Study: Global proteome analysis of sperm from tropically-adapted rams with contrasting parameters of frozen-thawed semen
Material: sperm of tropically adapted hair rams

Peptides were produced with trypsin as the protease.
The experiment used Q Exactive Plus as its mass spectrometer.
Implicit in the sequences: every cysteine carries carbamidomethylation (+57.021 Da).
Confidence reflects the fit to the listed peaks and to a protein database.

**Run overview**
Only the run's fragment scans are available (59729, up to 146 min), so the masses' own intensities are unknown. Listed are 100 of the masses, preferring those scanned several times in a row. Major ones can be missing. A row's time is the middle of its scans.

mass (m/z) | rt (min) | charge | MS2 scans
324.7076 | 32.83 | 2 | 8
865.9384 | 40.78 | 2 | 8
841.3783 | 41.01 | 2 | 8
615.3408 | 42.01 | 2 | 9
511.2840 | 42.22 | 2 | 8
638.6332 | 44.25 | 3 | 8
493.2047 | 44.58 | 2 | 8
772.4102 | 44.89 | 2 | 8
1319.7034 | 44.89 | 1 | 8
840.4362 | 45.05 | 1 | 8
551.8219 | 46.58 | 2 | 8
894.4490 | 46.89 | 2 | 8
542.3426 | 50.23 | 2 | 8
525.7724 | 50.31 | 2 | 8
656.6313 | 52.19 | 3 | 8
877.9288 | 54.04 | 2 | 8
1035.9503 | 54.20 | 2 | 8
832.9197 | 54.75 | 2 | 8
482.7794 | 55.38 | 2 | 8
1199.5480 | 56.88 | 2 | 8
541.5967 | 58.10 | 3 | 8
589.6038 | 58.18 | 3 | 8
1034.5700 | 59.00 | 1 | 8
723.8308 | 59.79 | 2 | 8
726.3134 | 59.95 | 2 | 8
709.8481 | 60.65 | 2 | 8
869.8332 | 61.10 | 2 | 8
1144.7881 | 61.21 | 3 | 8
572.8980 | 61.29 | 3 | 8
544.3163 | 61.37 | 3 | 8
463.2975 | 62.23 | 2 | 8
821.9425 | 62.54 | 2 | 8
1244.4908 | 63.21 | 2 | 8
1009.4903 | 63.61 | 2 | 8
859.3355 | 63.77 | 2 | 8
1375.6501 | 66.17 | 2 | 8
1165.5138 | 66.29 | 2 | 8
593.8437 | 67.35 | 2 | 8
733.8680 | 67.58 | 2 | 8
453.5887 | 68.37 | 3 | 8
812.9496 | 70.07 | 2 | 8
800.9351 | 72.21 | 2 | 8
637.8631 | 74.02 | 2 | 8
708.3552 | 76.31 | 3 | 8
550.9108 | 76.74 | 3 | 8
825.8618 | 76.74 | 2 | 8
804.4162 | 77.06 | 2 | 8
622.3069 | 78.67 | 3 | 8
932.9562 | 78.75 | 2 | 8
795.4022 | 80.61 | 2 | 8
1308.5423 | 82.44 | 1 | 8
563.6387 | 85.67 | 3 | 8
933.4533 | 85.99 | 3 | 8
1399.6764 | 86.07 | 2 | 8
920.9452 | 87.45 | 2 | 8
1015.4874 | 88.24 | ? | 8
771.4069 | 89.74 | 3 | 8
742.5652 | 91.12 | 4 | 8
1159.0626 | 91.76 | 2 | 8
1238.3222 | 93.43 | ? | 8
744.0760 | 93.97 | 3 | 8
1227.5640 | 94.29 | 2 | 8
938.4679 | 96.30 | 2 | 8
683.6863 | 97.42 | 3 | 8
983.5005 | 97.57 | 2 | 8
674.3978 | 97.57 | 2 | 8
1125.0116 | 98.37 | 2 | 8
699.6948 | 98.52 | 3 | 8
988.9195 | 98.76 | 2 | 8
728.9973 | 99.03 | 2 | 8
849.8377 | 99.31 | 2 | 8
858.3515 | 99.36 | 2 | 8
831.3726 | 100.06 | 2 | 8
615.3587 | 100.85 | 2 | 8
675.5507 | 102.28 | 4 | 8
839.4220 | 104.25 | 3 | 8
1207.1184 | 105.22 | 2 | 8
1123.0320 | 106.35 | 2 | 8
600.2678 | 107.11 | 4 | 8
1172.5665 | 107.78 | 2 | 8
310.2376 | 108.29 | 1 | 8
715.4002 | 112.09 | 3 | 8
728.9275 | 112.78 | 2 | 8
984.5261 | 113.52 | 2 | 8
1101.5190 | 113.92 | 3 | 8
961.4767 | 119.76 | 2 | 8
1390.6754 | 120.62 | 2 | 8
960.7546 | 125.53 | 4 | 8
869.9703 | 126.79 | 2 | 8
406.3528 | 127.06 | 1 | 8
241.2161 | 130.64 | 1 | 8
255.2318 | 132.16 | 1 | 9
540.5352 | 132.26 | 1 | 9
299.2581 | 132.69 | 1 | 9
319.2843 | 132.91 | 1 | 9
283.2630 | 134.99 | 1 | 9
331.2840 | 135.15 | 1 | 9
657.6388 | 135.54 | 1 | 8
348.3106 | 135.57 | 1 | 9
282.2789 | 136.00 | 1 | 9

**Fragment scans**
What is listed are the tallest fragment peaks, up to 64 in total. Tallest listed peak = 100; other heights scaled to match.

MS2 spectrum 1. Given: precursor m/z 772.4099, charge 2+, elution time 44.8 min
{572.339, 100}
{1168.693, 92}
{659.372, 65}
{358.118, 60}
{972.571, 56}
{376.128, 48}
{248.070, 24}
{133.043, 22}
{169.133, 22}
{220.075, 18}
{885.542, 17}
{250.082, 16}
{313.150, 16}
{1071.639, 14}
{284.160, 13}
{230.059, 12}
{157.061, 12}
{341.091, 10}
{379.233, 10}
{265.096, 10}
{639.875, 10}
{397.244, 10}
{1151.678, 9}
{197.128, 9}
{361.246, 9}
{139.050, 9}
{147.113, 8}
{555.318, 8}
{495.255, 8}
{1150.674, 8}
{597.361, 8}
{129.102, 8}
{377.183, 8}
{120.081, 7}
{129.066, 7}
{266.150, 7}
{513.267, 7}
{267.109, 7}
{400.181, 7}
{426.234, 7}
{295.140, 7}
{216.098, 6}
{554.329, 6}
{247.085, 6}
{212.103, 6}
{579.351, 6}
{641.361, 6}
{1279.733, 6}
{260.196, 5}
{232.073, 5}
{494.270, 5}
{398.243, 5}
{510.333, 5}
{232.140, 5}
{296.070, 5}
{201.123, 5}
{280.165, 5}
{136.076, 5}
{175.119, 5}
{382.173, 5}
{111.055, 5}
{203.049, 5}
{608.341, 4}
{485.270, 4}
Call: CSQPVSILSPNTLK
Probability correct: 99%
Peak assignments: y1-H2O (129.102); a1 (133.043); y1 (147.113); internal PV-CO (169.133); internal PV (197.128); internal SI (201.123); internal PN (212.103); internal SQ (216.098); a2 (220.075); b2-H2O (230.059); b2 (248.070); y2 (260.196); internal PVS-H2O (266.150); internal PVS (284.160); internal SQP-H2O (295.140); internal SQP (313.150); b3-H2O (358.118); y3 (361.246); b3 (376.128); internal PVSI (397.244); internal SPNT (400.181); internal PNTL (426.234); y5-H2O (554.329); y5-NH3 (555.318); y5 (572.339); internal PVSILS (597.361); y12-H2O^2 (639.875); y6-H2O (641.361); y6 (659.372); y8 (885.542); y9 (972.571); y10 (1071.639); y11-H2O (1150.674); y11-H2O isotope (1151.678); y11 (1168.693); y12-NH3 (1279.733)

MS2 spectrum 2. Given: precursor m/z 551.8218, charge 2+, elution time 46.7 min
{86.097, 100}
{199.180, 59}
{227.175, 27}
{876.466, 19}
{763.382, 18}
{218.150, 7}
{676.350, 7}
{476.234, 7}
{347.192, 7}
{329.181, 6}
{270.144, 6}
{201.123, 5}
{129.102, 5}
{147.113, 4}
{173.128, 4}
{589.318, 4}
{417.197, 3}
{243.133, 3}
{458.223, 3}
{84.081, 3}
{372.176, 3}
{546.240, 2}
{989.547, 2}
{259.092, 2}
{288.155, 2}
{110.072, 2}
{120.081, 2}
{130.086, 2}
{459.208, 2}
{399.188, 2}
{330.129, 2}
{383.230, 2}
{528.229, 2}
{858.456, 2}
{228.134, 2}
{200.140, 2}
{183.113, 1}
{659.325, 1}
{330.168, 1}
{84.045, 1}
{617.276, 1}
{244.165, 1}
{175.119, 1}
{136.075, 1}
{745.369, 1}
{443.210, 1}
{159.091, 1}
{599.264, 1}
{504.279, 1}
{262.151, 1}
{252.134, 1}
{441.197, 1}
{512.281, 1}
Call: LLLSSLEEAK
Probability correct: 99%
Peak assignments: imm(E-H2O) (84.045); imm(K-NH3) (84.081); imm(L/I) (86.097); y1-H2O (129.102); y1-NH3 (130.086); y1 (147.113); a2 (199.180); y2-H2O (200.140); y2-NH3 (201.123); y2 (218.150); b2 (227.175); internal LE (243.133); internal EE (259.092); internal LSS-H2O (270.144); internal LSS (288.155); y3-H2O (329.181); internal EEA (330.129); y3-NH3 (330.168); y3 (347.192); internal LEE (372.176); internal SSLE (417.197); internal LEEA (443.210); y4-H2O (458.223); y4-NH3 (459.208); y4 (476.234); y5 (589.318); y6-NH3 (659.325); y6 (676.350); y7-H2O (745.369); y7 (763.382); y8-H2O (858.456); y8 (876.466); y9 (989.547)

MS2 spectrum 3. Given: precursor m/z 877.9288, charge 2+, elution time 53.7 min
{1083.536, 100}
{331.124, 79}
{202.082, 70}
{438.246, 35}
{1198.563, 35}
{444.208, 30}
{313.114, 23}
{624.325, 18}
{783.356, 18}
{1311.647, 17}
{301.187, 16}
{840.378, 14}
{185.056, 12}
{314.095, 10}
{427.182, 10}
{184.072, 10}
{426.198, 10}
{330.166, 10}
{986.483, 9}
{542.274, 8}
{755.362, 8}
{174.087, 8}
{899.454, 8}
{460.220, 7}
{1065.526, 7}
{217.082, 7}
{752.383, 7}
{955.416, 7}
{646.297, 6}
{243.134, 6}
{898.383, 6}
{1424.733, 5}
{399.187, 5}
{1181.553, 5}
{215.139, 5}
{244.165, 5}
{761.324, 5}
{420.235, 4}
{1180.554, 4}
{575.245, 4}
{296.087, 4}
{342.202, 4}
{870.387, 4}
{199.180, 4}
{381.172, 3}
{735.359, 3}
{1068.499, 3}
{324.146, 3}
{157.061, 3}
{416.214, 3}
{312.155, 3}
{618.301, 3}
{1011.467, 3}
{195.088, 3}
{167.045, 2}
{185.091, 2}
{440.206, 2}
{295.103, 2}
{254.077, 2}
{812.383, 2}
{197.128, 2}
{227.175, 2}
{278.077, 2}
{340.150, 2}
Call: NSELIDPSFQWHGPK
Probability correct: 99%
Peak assignments: a2 (174.087); b2-H2O (184.072); b2-NH3 (185.056); internal PS (185.091); internal HG (195.088); internal LI-CO (199.180); b2 (202.082); internal EL-CO (215.139); internal SE (217.082); internal LI (227.175); internal EL (243.134); y2 (244.165); y3 (301.187); internal SEL-H2O (312.155); b3-H2O (313.114); b3-NH3 (314.095); internal WH (324.146); internal SEL (330.166); b3 (331.124); internal LID (342.202); a4 (416.214); y4-H2O (420.235); b4-H2O (426.198); b4-NH3 (427.182); y4 (438.246); b4 (444.208); internal PSFQ (460.220); y9^2 (542.274); y5 (624.325); internal PSFQW (646.297); y6-NH3 (735.359); y6 (752.383); internal PSFQWH (783.356); y7 (899.454); y8 (986.483); y9-H2O (1065.526); y9 (1083.536); y10-H2O (1180.554); y10-H2O isotope (1181.553); y10 (1198.563); y11 (1311.647); y12 (1424.733)

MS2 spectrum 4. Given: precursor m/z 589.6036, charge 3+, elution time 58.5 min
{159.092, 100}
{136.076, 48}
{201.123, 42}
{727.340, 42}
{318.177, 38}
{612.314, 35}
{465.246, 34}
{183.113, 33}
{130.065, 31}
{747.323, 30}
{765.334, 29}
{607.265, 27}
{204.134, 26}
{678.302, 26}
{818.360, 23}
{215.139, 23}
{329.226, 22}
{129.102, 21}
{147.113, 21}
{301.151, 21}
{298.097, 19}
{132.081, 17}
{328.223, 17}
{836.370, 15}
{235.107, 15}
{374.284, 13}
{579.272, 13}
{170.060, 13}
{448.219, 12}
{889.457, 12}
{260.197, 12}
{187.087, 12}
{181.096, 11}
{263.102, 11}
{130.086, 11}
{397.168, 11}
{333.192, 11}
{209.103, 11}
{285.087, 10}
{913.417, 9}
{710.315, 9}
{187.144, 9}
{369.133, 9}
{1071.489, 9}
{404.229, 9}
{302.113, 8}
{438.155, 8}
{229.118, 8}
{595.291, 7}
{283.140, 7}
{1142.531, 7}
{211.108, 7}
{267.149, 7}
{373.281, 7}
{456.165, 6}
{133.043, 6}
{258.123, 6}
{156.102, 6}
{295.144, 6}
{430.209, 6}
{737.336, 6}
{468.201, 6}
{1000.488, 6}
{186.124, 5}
Call: EVVCHASAWDFFNGK
Probability correct: 99%
Peak assignments: y1-H2O (129.102); y1-NH3 (130.086); imm(C(cam)) (133.043); y1 (147.113); imm(W) (159.092); y2-H2O (186.124); a2 (201.123); y2 (204.134); internal HA (209.103); b2-H2O (211.108); b2 (229.118); internal DF-CO (235.107); internal AW (258.123); internal DF (263.102); internal FF-CO (267.149); internal FF (295.144); internal CH (298.097); y3-NH3 (301.151); internal WD (302.113); y3 (318.177); internal CHA (369.133); internal VCH (397.168); y4-NH3 (448.219); internal CHAS (456.165); y4 (465.246); internal VCHA (468.201); y5-NH3 (595.291); b5-H2O (607.265); y5 (612.314); b6-H2O (678.302); y6-NH3 (710.315); y6 (727.340); b7-H2O (765.334); b8-H2O (836.370); y7 (913.417); y9 (1071.489); y10 (1142.531)

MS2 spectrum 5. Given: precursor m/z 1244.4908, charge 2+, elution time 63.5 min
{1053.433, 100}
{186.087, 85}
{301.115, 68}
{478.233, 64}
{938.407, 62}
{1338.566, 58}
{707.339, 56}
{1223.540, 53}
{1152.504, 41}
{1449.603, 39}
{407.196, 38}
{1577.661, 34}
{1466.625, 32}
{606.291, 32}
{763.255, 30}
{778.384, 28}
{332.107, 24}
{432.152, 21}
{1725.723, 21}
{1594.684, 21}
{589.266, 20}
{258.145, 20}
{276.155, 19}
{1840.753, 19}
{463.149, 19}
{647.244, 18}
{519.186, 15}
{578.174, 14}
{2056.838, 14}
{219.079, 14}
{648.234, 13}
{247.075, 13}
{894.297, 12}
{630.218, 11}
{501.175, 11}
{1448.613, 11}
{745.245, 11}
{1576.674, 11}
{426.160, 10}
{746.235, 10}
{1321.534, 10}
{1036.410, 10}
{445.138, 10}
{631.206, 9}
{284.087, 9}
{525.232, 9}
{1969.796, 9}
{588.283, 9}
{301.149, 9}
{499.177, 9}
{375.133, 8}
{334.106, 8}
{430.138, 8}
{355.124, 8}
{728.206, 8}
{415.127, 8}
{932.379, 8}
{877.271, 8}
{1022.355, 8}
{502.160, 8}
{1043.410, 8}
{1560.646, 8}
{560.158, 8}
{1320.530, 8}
Call: NADMSEDMQQDAVDCATQAMEK
Probability correct: 99%
Peak assignments: b2 (186.087); internal MS (219.079); internal DM (247.075); y2-H2O (258.145); y2 (276.155); b3-NH3 (284.087); b3 (301.115); internal ATQ (301.149); internal SED (332.107); internal DMS (334.106); internal DMQ (375.133); y3 (407.196); b4-NH3 (415.127); b4 (432.152); internal DMSE (463.149); y4 (478.233); b5-H2O (501.175); b5-NH3 (502.160); b5 (519.186); y5-H2O (588.283); y5-NH3 (589.266); y5 (606.291); b6-H2O (630.218); b6-NH3 (631.206); b6 (648.234); y6 (707.339); b7-H2O (745.245); b7-NH3 (746.235); b7 (763.255); y7 (778.384); b8-NH3 (877.271); b8 (894.297); y8 (938.407); b9 (1022.355); y9-NH3 (1036.410); y9 (1053.433); y10 (1152.504); y11 (1223.540); y12-NH3 (1321.534); y12 (1338.566); y13-H2O (1448.613); y13-NH3 (1449.603); y13 (1466.625); y14-H2O (1576.674); y14-NH3 (1577.661); y14 (1594.684); y15 (1725.723); y16 (1840.753); y17 (1969.796); y18 (2056.838)

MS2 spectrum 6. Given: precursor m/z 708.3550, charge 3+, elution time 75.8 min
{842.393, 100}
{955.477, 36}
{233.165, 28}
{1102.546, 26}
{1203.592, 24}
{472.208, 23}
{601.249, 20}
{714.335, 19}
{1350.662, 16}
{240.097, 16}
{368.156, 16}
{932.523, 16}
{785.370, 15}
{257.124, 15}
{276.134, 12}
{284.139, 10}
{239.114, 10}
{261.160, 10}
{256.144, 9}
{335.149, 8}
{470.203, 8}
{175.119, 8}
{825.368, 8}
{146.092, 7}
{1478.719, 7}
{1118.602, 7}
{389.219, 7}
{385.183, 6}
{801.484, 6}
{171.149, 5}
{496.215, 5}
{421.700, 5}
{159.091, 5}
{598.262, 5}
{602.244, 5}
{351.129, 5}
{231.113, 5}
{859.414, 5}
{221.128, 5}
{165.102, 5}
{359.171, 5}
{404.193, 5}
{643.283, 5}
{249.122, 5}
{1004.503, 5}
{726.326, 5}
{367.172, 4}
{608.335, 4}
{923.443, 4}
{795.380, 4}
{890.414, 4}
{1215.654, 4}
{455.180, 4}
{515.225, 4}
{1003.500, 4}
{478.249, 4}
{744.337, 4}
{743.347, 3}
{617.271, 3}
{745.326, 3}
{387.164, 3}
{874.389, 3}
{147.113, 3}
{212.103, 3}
Call: IFQQQQFTFIGALEHCR
Probability correct: 99%
Peak assignments: y1 (175.119); internal FT-CO (221.128); internal FT-H2O (231.113); a2 (233.165); internal FT (249.122); internal QQ (257.124); b2 (261.160); internal FQ (276.134); y2 (335.149); internal QQQ (385.183); b3 (389.219); internal FQQ (404.193); y7^2 (421.700); y3-NH3 (455.180); y3 (472.208); y4 (601.249); y5 (714.335); y6 (785.370); y13-NH3^2 (795.380); y7-NH3 (825.368); y7 (842.393); y14-NH3^2 (859.414); y15-NH3^2 (923.443); y8 (955.477); b8-H2O (1003.500); b8-H2O isotope (1004.503); y9 (1102.546); y10 (1203.592); y11 (1350.662); y12 (1478.719)

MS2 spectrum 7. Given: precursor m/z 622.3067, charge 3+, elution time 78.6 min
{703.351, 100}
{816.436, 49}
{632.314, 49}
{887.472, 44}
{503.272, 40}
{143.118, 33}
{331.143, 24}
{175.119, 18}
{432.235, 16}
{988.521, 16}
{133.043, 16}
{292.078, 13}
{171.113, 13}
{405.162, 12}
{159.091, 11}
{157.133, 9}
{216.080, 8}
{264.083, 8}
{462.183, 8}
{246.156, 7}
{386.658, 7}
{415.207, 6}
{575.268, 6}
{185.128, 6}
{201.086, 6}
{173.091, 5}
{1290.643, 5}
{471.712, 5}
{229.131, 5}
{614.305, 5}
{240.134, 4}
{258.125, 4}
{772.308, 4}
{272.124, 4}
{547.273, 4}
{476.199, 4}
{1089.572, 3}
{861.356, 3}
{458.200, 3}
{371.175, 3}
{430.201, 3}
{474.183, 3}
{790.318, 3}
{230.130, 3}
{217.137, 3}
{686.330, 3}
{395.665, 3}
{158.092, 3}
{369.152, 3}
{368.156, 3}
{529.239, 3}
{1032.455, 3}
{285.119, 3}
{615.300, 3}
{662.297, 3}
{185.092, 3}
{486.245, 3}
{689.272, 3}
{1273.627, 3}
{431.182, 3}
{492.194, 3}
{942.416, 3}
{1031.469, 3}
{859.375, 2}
Call: AVCMLSNTTAIAEAWAR
Probability correct: 99%
Peak assignments: imm(C(cam)) (133.043); a2 (143.118); internal AI-CO (157.133); y1-NH3 (158.092); imm(W) (159.091); b2 (171.113); internal TA (173.091); y1 (175.119); internal AI (185.128); internal AE (201.086); y2-NH3 (229.131); internal AW-CO (230.130); y2 (246.156); internal AW (258.125); internal CM-CO (264.083); internal AEA (272.124); internal CM (292.078); b3 (331.143); internal CML (405.162); y3-NH3 (415.207); y3 (432.235); internal AEAW (458.200); b4 (462.183); y4-NH3 (486.245); internal CMLS (492.194); y4 (503.272); a5 (547.273); b5 (575.268); y5-H2O (614.305); y5 (632.314); b6 (662.297); y6-NH3 (686.330); y6 (703.351); y7 (816.436); b8-H2O (859.375); y8 (887.472); y9 (988.521); b10-H2O (1031.469); b10-NH3 (1032.455); y10 (1089.572); y12-NH3 (1273.627); y12 (1290.643)

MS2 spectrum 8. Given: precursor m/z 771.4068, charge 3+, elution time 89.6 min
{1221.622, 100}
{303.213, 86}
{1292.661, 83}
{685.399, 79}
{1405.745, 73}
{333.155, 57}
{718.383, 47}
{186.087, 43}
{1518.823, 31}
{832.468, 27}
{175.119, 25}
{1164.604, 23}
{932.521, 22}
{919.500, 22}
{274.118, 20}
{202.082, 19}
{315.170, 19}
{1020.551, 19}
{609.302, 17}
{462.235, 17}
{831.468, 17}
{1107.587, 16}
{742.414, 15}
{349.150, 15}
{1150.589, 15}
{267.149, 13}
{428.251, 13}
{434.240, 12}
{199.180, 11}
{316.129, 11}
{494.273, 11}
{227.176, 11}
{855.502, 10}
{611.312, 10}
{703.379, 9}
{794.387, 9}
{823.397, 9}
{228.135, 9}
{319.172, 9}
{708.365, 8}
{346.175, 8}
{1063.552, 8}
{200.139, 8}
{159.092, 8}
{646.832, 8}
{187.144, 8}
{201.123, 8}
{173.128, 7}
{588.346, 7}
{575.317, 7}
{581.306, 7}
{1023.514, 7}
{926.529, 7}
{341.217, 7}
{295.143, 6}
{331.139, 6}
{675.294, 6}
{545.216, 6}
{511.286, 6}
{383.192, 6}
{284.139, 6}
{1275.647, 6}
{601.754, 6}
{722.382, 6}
Call: NAFFSNIILAGGSTSFPGLDKR
Probability correct: 99%
Peak assignments: y1 (175.119); b2 (186.087); internal II-CO (199.180); internal NI-CO (200.139); internal SN (202.082); internal II (227.176); internal NI (228.135); internal FF-CO (267.149); internal FF (295.143); y2 (303.213); b3-NH3 (316.129); internal FSN-H2O (331.139); b3 (333.155); internal NII (341.217); internal FSN (349.150); internal PGLD (383.192); internal SNII (428.251); internal FSNI (462.235); internal PGLDK (511.286); y5 (588.346); y12^2 (611.312); y13^2 (646.832); y6 (685.399); y14^2 (703.379); b7 (794.387); y7 (832.468); y8 (919.500); b9 (1020.551); y10 (1107.587); y11 (1164.604); y12 (1221.622); b13-NH3 (1275.647); b13 (1292.661); y14 (1405.745); y15 (1518.823)

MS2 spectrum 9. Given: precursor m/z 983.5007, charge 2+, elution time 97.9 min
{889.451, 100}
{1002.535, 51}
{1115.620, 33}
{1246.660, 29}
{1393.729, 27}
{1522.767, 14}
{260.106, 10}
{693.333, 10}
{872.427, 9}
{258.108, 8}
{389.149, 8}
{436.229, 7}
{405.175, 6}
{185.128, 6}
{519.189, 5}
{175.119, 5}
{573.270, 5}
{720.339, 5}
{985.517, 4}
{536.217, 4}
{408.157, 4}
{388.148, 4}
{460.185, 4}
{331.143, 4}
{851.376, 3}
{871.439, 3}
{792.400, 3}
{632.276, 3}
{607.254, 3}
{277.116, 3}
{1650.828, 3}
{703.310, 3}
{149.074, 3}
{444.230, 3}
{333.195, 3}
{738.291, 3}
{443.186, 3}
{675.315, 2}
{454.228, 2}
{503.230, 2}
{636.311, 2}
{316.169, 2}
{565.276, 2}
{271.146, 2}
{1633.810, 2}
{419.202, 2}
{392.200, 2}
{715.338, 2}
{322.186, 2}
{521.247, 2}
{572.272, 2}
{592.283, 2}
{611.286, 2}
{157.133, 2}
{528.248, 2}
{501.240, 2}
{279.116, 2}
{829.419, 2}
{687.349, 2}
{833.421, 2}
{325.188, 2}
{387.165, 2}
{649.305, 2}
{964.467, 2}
Call: LAMQEFMILPVGAENFR
Probability correct: 99%
Peak assignments: a2 (157.133); y1 (175.119); b2 (185.128); internal QE (258.108); internal MQ (260.106); internal EF (277.116); internal FM (279.116); b3 (316.169); y2 (322.186); internal PVGA (325.188); internal AMQ (331.143); internal QEF-H2O (387.165); internal MQE (389.149); internal FMI (392.200); internal QEF (405.175); internal EFM (408.157); y3-NH3 (419.202); y3 (436.229); b4 (444.230); internal PVGAE (454.228); internal AMQE (460.185); internal MQEF (536.217); y4 (565.276); b5 (573.270); y5 (636.311); y6-H2O (675.315); y6 (693.333); b6-NH3 (703.310); b6 (720.339); y7 (792.400); b7 (851.376); y8-H2O (871.439); y8-NH3 (872.427); y8 (889.451); b8 (964.467); y9-NH3 (985.517); y9 (1002.535); y10 (1115.620); y11 (1246.660); y12 (1393.729); y13 (1522.767); y14-NH3 (1633.810); y14 (1650.828)

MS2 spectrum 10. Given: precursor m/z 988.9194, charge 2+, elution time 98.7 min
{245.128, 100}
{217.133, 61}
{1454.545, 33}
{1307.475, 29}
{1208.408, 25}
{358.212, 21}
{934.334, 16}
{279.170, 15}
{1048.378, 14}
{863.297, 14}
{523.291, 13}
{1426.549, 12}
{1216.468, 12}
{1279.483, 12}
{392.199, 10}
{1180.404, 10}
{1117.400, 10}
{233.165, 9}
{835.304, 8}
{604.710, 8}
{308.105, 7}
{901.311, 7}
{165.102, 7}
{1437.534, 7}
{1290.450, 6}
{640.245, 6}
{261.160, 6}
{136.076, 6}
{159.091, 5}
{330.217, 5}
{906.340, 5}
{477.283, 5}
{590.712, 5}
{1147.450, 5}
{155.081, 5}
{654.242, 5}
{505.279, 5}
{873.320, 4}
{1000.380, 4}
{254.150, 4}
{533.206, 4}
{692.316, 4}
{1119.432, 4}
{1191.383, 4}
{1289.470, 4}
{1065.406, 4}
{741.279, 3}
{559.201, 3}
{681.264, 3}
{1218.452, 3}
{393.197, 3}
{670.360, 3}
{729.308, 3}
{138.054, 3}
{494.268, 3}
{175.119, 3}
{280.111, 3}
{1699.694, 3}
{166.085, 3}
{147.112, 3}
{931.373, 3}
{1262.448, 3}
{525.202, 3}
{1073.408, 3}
Call: FCSESDHANCVFPFIF
Probability correct: 99%
Peak assignments: y1 (166.085); y2-H2O (261.160); y2 (279.170); a2 (280.111); b2 (308.105); internal PFI (358.212); internal FPF (392.199); y4-H2O (505.279); y4 (523.291); b10^2 (604.710); b11^2 (654.242); y5 (670.360); a7 (835.304); b7 (863.297); a8 (906.340); b8 (934.334); b9 (1048.378); b10-NH3 (1191.383); b10 (1208.408); a11 (1279.483); b11-H2O (1289.470); b11-NH3 (1290.450); b11 (1307.475); a12 (1426.549); b12 (1454.545)

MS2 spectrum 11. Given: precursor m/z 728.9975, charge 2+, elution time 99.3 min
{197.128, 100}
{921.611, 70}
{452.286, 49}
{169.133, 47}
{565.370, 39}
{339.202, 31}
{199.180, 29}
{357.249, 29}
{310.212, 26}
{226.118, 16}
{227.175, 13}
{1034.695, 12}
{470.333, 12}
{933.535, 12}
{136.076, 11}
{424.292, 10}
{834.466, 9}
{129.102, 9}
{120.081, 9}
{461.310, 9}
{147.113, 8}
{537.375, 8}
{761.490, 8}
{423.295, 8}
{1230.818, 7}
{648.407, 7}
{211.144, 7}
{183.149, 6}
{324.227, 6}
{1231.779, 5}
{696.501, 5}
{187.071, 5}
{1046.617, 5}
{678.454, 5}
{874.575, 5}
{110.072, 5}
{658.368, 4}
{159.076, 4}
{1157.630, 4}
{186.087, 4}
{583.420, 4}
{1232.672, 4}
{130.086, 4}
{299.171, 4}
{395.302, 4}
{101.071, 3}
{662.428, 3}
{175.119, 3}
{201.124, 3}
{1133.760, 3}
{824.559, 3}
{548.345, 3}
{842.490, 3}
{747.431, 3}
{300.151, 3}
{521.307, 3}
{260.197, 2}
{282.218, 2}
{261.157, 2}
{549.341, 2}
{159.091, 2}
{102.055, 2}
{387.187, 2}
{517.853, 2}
Call: ILPVIPQLIIPIK
Probability correct: 99%
Peak assignments: imm(Q) (101.071); y1-H2O (129.102); y1-NH3 (130.086); y1 (147.113); a2 (199.180); b2 (227.175); y2 (260.197); internal LPV (310.212); b3 (324.227); internal IPQ (339.202); y3 (357.249); a4 (395.302); b4 (423.295); internal IPQL (452.286); y8^2 (461.310); y4 (470.333); y9^2 (517.853); internal PQLII (565.370); y5 (583.420); internal PVIPQL (648.407); y6 (696.501); b7 (761.490); y7 (824.559); b8 (874.575); y8 (921.611); y9 (1034.695); y10 (1133.760); y11 (1230.818)
Probable second peptide in the scan: LIGQIVSSITASLR, charge 2, m/z 729.44; its peaks: y1 (175.119); y7 (747.431); y8 (834.466); y9 (933.535); y10 (1046.617)

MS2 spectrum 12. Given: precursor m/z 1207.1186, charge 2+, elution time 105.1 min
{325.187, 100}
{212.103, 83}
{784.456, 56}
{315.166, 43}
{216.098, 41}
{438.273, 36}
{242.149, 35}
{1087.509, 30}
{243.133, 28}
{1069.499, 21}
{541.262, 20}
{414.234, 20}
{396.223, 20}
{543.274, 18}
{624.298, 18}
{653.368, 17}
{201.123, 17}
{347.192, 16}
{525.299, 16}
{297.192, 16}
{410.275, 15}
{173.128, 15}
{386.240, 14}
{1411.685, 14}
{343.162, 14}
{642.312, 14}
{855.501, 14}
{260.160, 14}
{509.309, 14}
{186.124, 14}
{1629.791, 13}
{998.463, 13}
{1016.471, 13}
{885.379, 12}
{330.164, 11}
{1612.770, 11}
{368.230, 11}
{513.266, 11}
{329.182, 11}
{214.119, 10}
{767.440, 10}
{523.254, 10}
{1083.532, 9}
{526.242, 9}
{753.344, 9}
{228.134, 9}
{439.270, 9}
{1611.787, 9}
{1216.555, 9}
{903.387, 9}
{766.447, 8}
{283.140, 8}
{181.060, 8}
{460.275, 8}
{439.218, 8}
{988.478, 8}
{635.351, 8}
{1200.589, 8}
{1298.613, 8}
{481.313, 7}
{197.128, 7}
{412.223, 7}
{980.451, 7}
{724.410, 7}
Call: SLNVEPDGTGLTCTLAPNILSQL
Probability correct: 90%
Peak assignments: a2 (173.128); b2 (201.123); internal GTG (216.098); y2-H2O (242.149); y2-NH3 (243.133); y2 (260.160); internal APN (283.140); b3 (315.166); internal PNI (325.187); y3-H2O (329.182); y3-NH3 (330.164); internal NVE (343.162); y3 (347.192); a4 (386.240); b4-H2O (396.223); b4 (414.234); internal PNIL (438.273); y4 (460.275); internal PNILS (525.299); internal PDGTGL (541.262); b5 (543.274); y7-H2O (766.447); y7 (784.456); b11 (1083.532); b16 (1629.791)

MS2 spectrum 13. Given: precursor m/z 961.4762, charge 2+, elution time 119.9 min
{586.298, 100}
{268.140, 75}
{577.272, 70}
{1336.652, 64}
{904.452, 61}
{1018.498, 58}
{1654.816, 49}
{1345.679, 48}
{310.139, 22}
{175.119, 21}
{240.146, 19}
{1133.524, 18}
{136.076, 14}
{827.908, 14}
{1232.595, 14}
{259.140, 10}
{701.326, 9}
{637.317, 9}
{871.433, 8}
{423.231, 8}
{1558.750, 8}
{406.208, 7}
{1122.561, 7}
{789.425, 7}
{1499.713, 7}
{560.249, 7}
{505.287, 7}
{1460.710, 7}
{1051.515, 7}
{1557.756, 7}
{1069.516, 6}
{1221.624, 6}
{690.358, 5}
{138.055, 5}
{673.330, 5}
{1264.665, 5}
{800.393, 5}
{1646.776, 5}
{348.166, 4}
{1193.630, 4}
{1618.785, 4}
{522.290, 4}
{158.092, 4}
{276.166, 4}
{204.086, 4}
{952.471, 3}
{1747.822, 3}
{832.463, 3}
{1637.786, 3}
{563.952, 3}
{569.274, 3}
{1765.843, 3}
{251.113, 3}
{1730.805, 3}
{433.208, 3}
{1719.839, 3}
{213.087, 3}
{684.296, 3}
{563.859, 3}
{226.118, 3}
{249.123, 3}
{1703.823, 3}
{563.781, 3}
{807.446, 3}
Call: [-17.0265]-QRPPDLVDFAVDYFTR
Probability correct: 99%
Peak assignments: imm(Y) (136.076); y1-NH3 (158.092); y1 (175.119); internal PD (213.087); a2 (240.146); internal FT (249.123); b2-NH3 (251.113); y2-NH3 (259.140); b2 (268.140); y2 (276.166); internal PPD (310.139); b3-NH3 (348.166); y3-NH3 (406.208); y3 (423.231); internal VDFA (433.208); internal PPDLV (522.290); b5-NH3 (560.249); y4-NH3 (569.274); b5 (577.272); y4 (586.298); internal PPDLVD (637.317); y5-NH3 (684.296); b6 (690.358); y5 (701.326); b7 (789.425); y6 (800.393); y14^2 (827.908); y7 (871.433); b8 (904.452); prec-H2O^2 (952.471); y8 (1018.498); b9 (1051.515); b10 (1122.561); y9 (1133.524); a11 (1193.630); b11 (1221.624); y10 (1232.595); b12 (1336.652); y11 (1345.679); y12 (1460.710); b13 (1499.713); y13 (1557.756); y13 isotope (1558.750); a14 (1618.785); y14-NH3 (1637.786); b14 (1646.776); y14 (1654.816); a15 (1719.839); b15-NH3 (1730.805); b15 (1747.822)

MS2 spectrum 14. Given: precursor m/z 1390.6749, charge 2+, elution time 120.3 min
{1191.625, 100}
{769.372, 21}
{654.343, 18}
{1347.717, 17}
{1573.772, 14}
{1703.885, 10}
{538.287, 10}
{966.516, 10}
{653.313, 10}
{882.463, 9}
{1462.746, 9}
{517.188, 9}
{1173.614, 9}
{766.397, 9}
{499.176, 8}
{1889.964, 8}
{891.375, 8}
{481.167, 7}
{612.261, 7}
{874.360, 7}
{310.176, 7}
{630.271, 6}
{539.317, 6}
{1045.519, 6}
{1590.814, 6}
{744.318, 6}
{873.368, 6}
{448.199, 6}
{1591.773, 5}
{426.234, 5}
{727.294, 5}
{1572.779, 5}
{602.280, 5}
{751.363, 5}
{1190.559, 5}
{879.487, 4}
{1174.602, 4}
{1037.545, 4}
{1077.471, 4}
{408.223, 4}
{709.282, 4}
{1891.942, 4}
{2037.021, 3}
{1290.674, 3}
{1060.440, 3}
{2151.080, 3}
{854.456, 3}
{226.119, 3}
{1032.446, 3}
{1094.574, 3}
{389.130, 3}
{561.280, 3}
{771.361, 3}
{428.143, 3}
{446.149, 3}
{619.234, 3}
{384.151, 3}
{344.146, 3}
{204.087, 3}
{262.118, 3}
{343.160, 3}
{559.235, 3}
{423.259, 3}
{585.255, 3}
Call: AGDGTDINFWIQDGVPGASLLDDLYK
Probability correct: 99%
Peak assignments: internal PGA (226.119); internal NF (262.118); y2 (310.176); internal DIN (343.160); internal LDD (344.146); b5-H2O (384.151); internal DGTD (389.130); y3 (423.259); internal PGASL (426.234); internal NFW (448.199); b6-H2O (499.176); b6 (517.188); y4 (538.287); internal PGASLL (539.317); internal INFW (561.280); a7 (602.280); b7-H2O (612.261); b7 (630.271); y5 (653.313); b8-NH3 (727.294); b8 (744.318); y6 (766.397); b9-H2O (873.368); b9-NH3 (874.360); y7 (879.487); b9 (891.375); y8 (966.516); y9 (1037.545); b10-NH3 (1060.440); b10 (1077.471); y10 (1094.574); y11-H2O (1173.614); y11-NH3 (1174.602); b11 (1190.559); y11 (1191.625); y13 (1347.717); y14 (1462.746); y15-H2O (1572.779); y15-NH3 (1573.772); y15 (1590.814); y16 (1703.885); y17 (1889.964); y18 (2037.021); y19 (2151.080)

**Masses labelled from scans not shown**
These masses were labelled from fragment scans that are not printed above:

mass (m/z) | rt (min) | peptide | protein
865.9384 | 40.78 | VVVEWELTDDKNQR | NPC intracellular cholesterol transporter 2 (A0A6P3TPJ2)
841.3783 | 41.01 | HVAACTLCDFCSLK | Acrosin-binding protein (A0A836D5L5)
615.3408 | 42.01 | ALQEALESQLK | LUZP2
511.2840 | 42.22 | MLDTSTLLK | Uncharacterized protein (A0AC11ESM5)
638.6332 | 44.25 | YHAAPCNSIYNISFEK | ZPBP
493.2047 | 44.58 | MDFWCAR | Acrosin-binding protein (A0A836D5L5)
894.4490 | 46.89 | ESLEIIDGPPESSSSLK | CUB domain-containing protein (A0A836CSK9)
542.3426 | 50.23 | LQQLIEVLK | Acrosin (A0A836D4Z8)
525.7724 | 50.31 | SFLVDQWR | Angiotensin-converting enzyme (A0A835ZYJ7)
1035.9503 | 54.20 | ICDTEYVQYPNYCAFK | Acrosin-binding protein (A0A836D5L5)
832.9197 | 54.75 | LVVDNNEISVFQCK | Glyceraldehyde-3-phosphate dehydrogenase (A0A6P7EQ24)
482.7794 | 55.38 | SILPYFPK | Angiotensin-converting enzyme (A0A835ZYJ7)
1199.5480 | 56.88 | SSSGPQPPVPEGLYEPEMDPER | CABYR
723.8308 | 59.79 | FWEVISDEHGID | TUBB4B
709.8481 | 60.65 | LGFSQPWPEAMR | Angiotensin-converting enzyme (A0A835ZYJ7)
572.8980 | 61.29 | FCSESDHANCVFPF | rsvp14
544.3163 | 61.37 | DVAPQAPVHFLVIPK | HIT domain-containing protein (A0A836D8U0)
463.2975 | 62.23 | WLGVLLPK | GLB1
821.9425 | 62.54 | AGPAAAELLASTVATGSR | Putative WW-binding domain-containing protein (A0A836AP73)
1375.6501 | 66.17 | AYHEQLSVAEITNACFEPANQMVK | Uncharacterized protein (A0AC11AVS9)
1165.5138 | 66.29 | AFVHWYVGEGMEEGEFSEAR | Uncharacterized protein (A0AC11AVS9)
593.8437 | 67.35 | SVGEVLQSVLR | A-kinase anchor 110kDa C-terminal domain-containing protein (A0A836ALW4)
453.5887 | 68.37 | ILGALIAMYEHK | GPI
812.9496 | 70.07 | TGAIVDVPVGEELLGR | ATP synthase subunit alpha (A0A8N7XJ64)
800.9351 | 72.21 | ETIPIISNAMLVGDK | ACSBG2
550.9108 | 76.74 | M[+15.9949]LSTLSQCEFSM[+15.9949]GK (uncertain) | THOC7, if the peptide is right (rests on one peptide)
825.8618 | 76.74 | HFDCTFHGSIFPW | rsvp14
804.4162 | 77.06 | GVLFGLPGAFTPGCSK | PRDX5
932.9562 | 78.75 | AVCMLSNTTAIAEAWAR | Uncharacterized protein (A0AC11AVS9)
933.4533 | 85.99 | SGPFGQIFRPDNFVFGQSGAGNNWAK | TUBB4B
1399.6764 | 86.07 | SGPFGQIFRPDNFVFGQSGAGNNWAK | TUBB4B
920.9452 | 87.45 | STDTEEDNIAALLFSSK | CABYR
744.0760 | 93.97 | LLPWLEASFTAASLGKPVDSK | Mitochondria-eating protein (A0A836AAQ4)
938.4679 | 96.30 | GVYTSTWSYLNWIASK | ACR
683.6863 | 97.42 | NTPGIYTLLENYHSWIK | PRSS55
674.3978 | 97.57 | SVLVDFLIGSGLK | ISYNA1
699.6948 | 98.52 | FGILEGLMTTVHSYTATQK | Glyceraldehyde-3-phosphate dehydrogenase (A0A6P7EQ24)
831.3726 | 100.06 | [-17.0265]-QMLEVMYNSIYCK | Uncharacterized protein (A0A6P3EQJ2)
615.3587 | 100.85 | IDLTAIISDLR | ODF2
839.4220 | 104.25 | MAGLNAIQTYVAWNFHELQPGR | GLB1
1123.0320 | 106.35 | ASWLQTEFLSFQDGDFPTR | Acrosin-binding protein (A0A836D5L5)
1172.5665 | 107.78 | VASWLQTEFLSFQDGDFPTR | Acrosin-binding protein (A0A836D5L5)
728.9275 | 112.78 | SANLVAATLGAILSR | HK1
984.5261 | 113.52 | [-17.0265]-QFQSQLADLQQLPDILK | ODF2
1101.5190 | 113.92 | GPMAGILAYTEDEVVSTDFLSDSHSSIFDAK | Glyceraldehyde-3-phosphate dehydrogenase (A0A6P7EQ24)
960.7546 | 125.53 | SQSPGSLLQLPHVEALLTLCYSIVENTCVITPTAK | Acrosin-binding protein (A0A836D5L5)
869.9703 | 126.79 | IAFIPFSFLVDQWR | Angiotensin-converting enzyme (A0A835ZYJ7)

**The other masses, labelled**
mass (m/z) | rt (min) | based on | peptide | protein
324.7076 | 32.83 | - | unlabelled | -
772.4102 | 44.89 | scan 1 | CSQPVSILSPNTLK | Acrosin-binding protein (A0A836D5L5)
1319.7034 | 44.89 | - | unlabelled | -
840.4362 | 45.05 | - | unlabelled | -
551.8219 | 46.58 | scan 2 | LLLSSLEEAK | Uncharacterized protein (A0AC11ESM5)
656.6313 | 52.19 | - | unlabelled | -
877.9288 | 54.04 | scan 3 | NSELIDPSFQWHGPK | ZPBP
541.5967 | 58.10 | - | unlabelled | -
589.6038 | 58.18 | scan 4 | EVVCHASAWDFFNGK | Angiotensin-converting enzyme (A0A835ZYJ7)
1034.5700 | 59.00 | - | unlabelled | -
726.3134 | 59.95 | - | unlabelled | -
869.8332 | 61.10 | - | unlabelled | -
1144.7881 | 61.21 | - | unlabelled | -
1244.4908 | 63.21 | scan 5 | NADMSEDMQQDAVDCATQAMEK | Dynein light chain (A0A836A9J2)
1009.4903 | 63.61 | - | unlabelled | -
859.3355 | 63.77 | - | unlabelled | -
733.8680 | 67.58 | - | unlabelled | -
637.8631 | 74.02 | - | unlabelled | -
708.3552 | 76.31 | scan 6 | IFQQQQFTFIGALEHCR | SPACA9
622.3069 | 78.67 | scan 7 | AVCMLSNTTAIAEAWAR | Uncharacterized protein (A0AC11AVS9)
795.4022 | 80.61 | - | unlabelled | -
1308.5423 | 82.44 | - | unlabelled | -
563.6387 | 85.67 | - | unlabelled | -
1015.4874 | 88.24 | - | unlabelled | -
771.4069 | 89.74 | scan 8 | NAFFSNIILAGGSTSFPGLDKR | ACTRT3
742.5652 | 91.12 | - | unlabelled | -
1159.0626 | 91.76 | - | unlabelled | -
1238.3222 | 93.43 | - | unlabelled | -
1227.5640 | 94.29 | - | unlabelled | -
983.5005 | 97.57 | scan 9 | LAMQEFMILPVGAENFR | phosphopyruvate hydratase (A0A836A8M8)
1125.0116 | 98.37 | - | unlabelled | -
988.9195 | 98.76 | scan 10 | FCSESDHANCVFPFIF | rsvp14
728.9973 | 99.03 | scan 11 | ILPVIPQLIIPIK | Parkin coregulated (A0A836A4R0)
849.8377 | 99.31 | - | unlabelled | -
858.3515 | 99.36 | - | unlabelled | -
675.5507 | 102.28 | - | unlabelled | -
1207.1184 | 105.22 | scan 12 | SLNVEPDGTGLTCTLAPNILSQL | PRDX5
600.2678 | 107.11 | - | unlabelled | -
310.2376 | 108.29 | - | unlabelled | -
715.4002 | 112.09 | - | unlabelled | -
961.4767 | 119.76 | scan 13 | [-17.0265]-QRPPDLVDFAVDYFTR | cAMP-dependent protein kinase type II-alpha regulatory subunit (A0A6P3YN42)
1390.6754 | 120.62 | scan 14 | AGDGTDINFWIQDGVPGASLLDDLYK | CPQ
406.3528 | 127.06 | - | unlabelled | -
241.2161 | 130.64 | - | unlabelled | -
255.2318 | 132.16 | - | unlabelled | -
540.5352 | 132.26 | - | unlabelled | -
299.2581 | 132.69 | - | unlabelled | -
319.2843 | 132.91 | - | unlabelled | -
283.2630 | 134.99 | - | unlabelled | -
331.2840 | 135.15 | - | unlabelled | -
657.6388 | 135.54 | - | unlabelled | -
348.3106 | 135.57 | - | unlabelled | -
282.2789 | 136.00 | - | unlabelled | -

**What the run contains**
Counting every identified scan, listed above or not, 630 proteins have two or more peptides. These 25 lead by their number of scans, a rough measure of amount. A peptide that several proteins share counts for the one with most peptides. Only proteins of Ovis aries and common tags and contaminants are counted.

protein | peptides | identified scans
Tubulin beta 4B class IVb (TUBB4B, A0AC11BR34) | 76 | 705
Binder of sperm 1 (rsvp14, B7VBV2) | 56 | 640
Uncharacterized protein (LOC101118307, A0AC11AVS9) | 70 | 626
CUB domain-containing protein (JEQ12_011725, A0A836CSK9) | 37 | 557
Acrosin-binding protein (JEQ12_015028, A0A836D5L5) | 47 | 401
Outer dense fiber of sperm tails 2 (ODF2, A0AC11E7G9) | 45 | 380
Acrosin (ACR, Q9GL10) | 45 | 371
Lactate dehydrogenase C (LDHC, A0AC11EIN3) | 46 | 340
phosphopyruvate hydratase (JEQ12_003735, A0A836A8M8) | 27 | 328
Uncharacterized protein (LOC101113728, A0AC11ESM5) | 48 | 311
Phosphoglycerate kinase (JEQ12_010433, A0A835ZQ49) | 47 | 299
Angiotensin-converting enzyme (JEQ12_002624, A0A835ZYJ7) | 40 | 281
Zona pellucida binding protein (ZPBP, A0AC11BD33) | 37 | 268
Interleukin 4 induced 1 (IL4I1, A0AC11BKJ6) | 43 | 261
Uncharacterized protein (IQCN, A0AC11ESG5) | 72 | 260
Uncharacterized protein (JEQ12_019975, A0A6P3TAY9) | 39 | 230
Binder of sperm 5 (BSP5, A0AC11CGR6) | 24 | 224
Glucose-6-phosphate isomerase (GPI, A0AC11BKA2) | 28 | 214
Inactive ribonuclease-like protein 9 (JEQ12_017984, A0A836D054) | 18 | 199
Phosphoglycerate mutase (JEQ12_008136, A0A835ZX50) | 21 | 192
Albumin (ALB, P14639) | 37 | 188
Dynein axonemal heavy chain 17 (DNAH17, A0AC11BM36) | 84 | 187
Leucine zipper protein 2 (LUZP2, A0AC11CNN8) | 17 | 184
EGF like repeats and discoidin domains 3 (EDIL3, A0AC11CAJ0) | 29 | 175
Uncharacterized protein (LOC101120000, A0AC11D5U1) | 37 | 174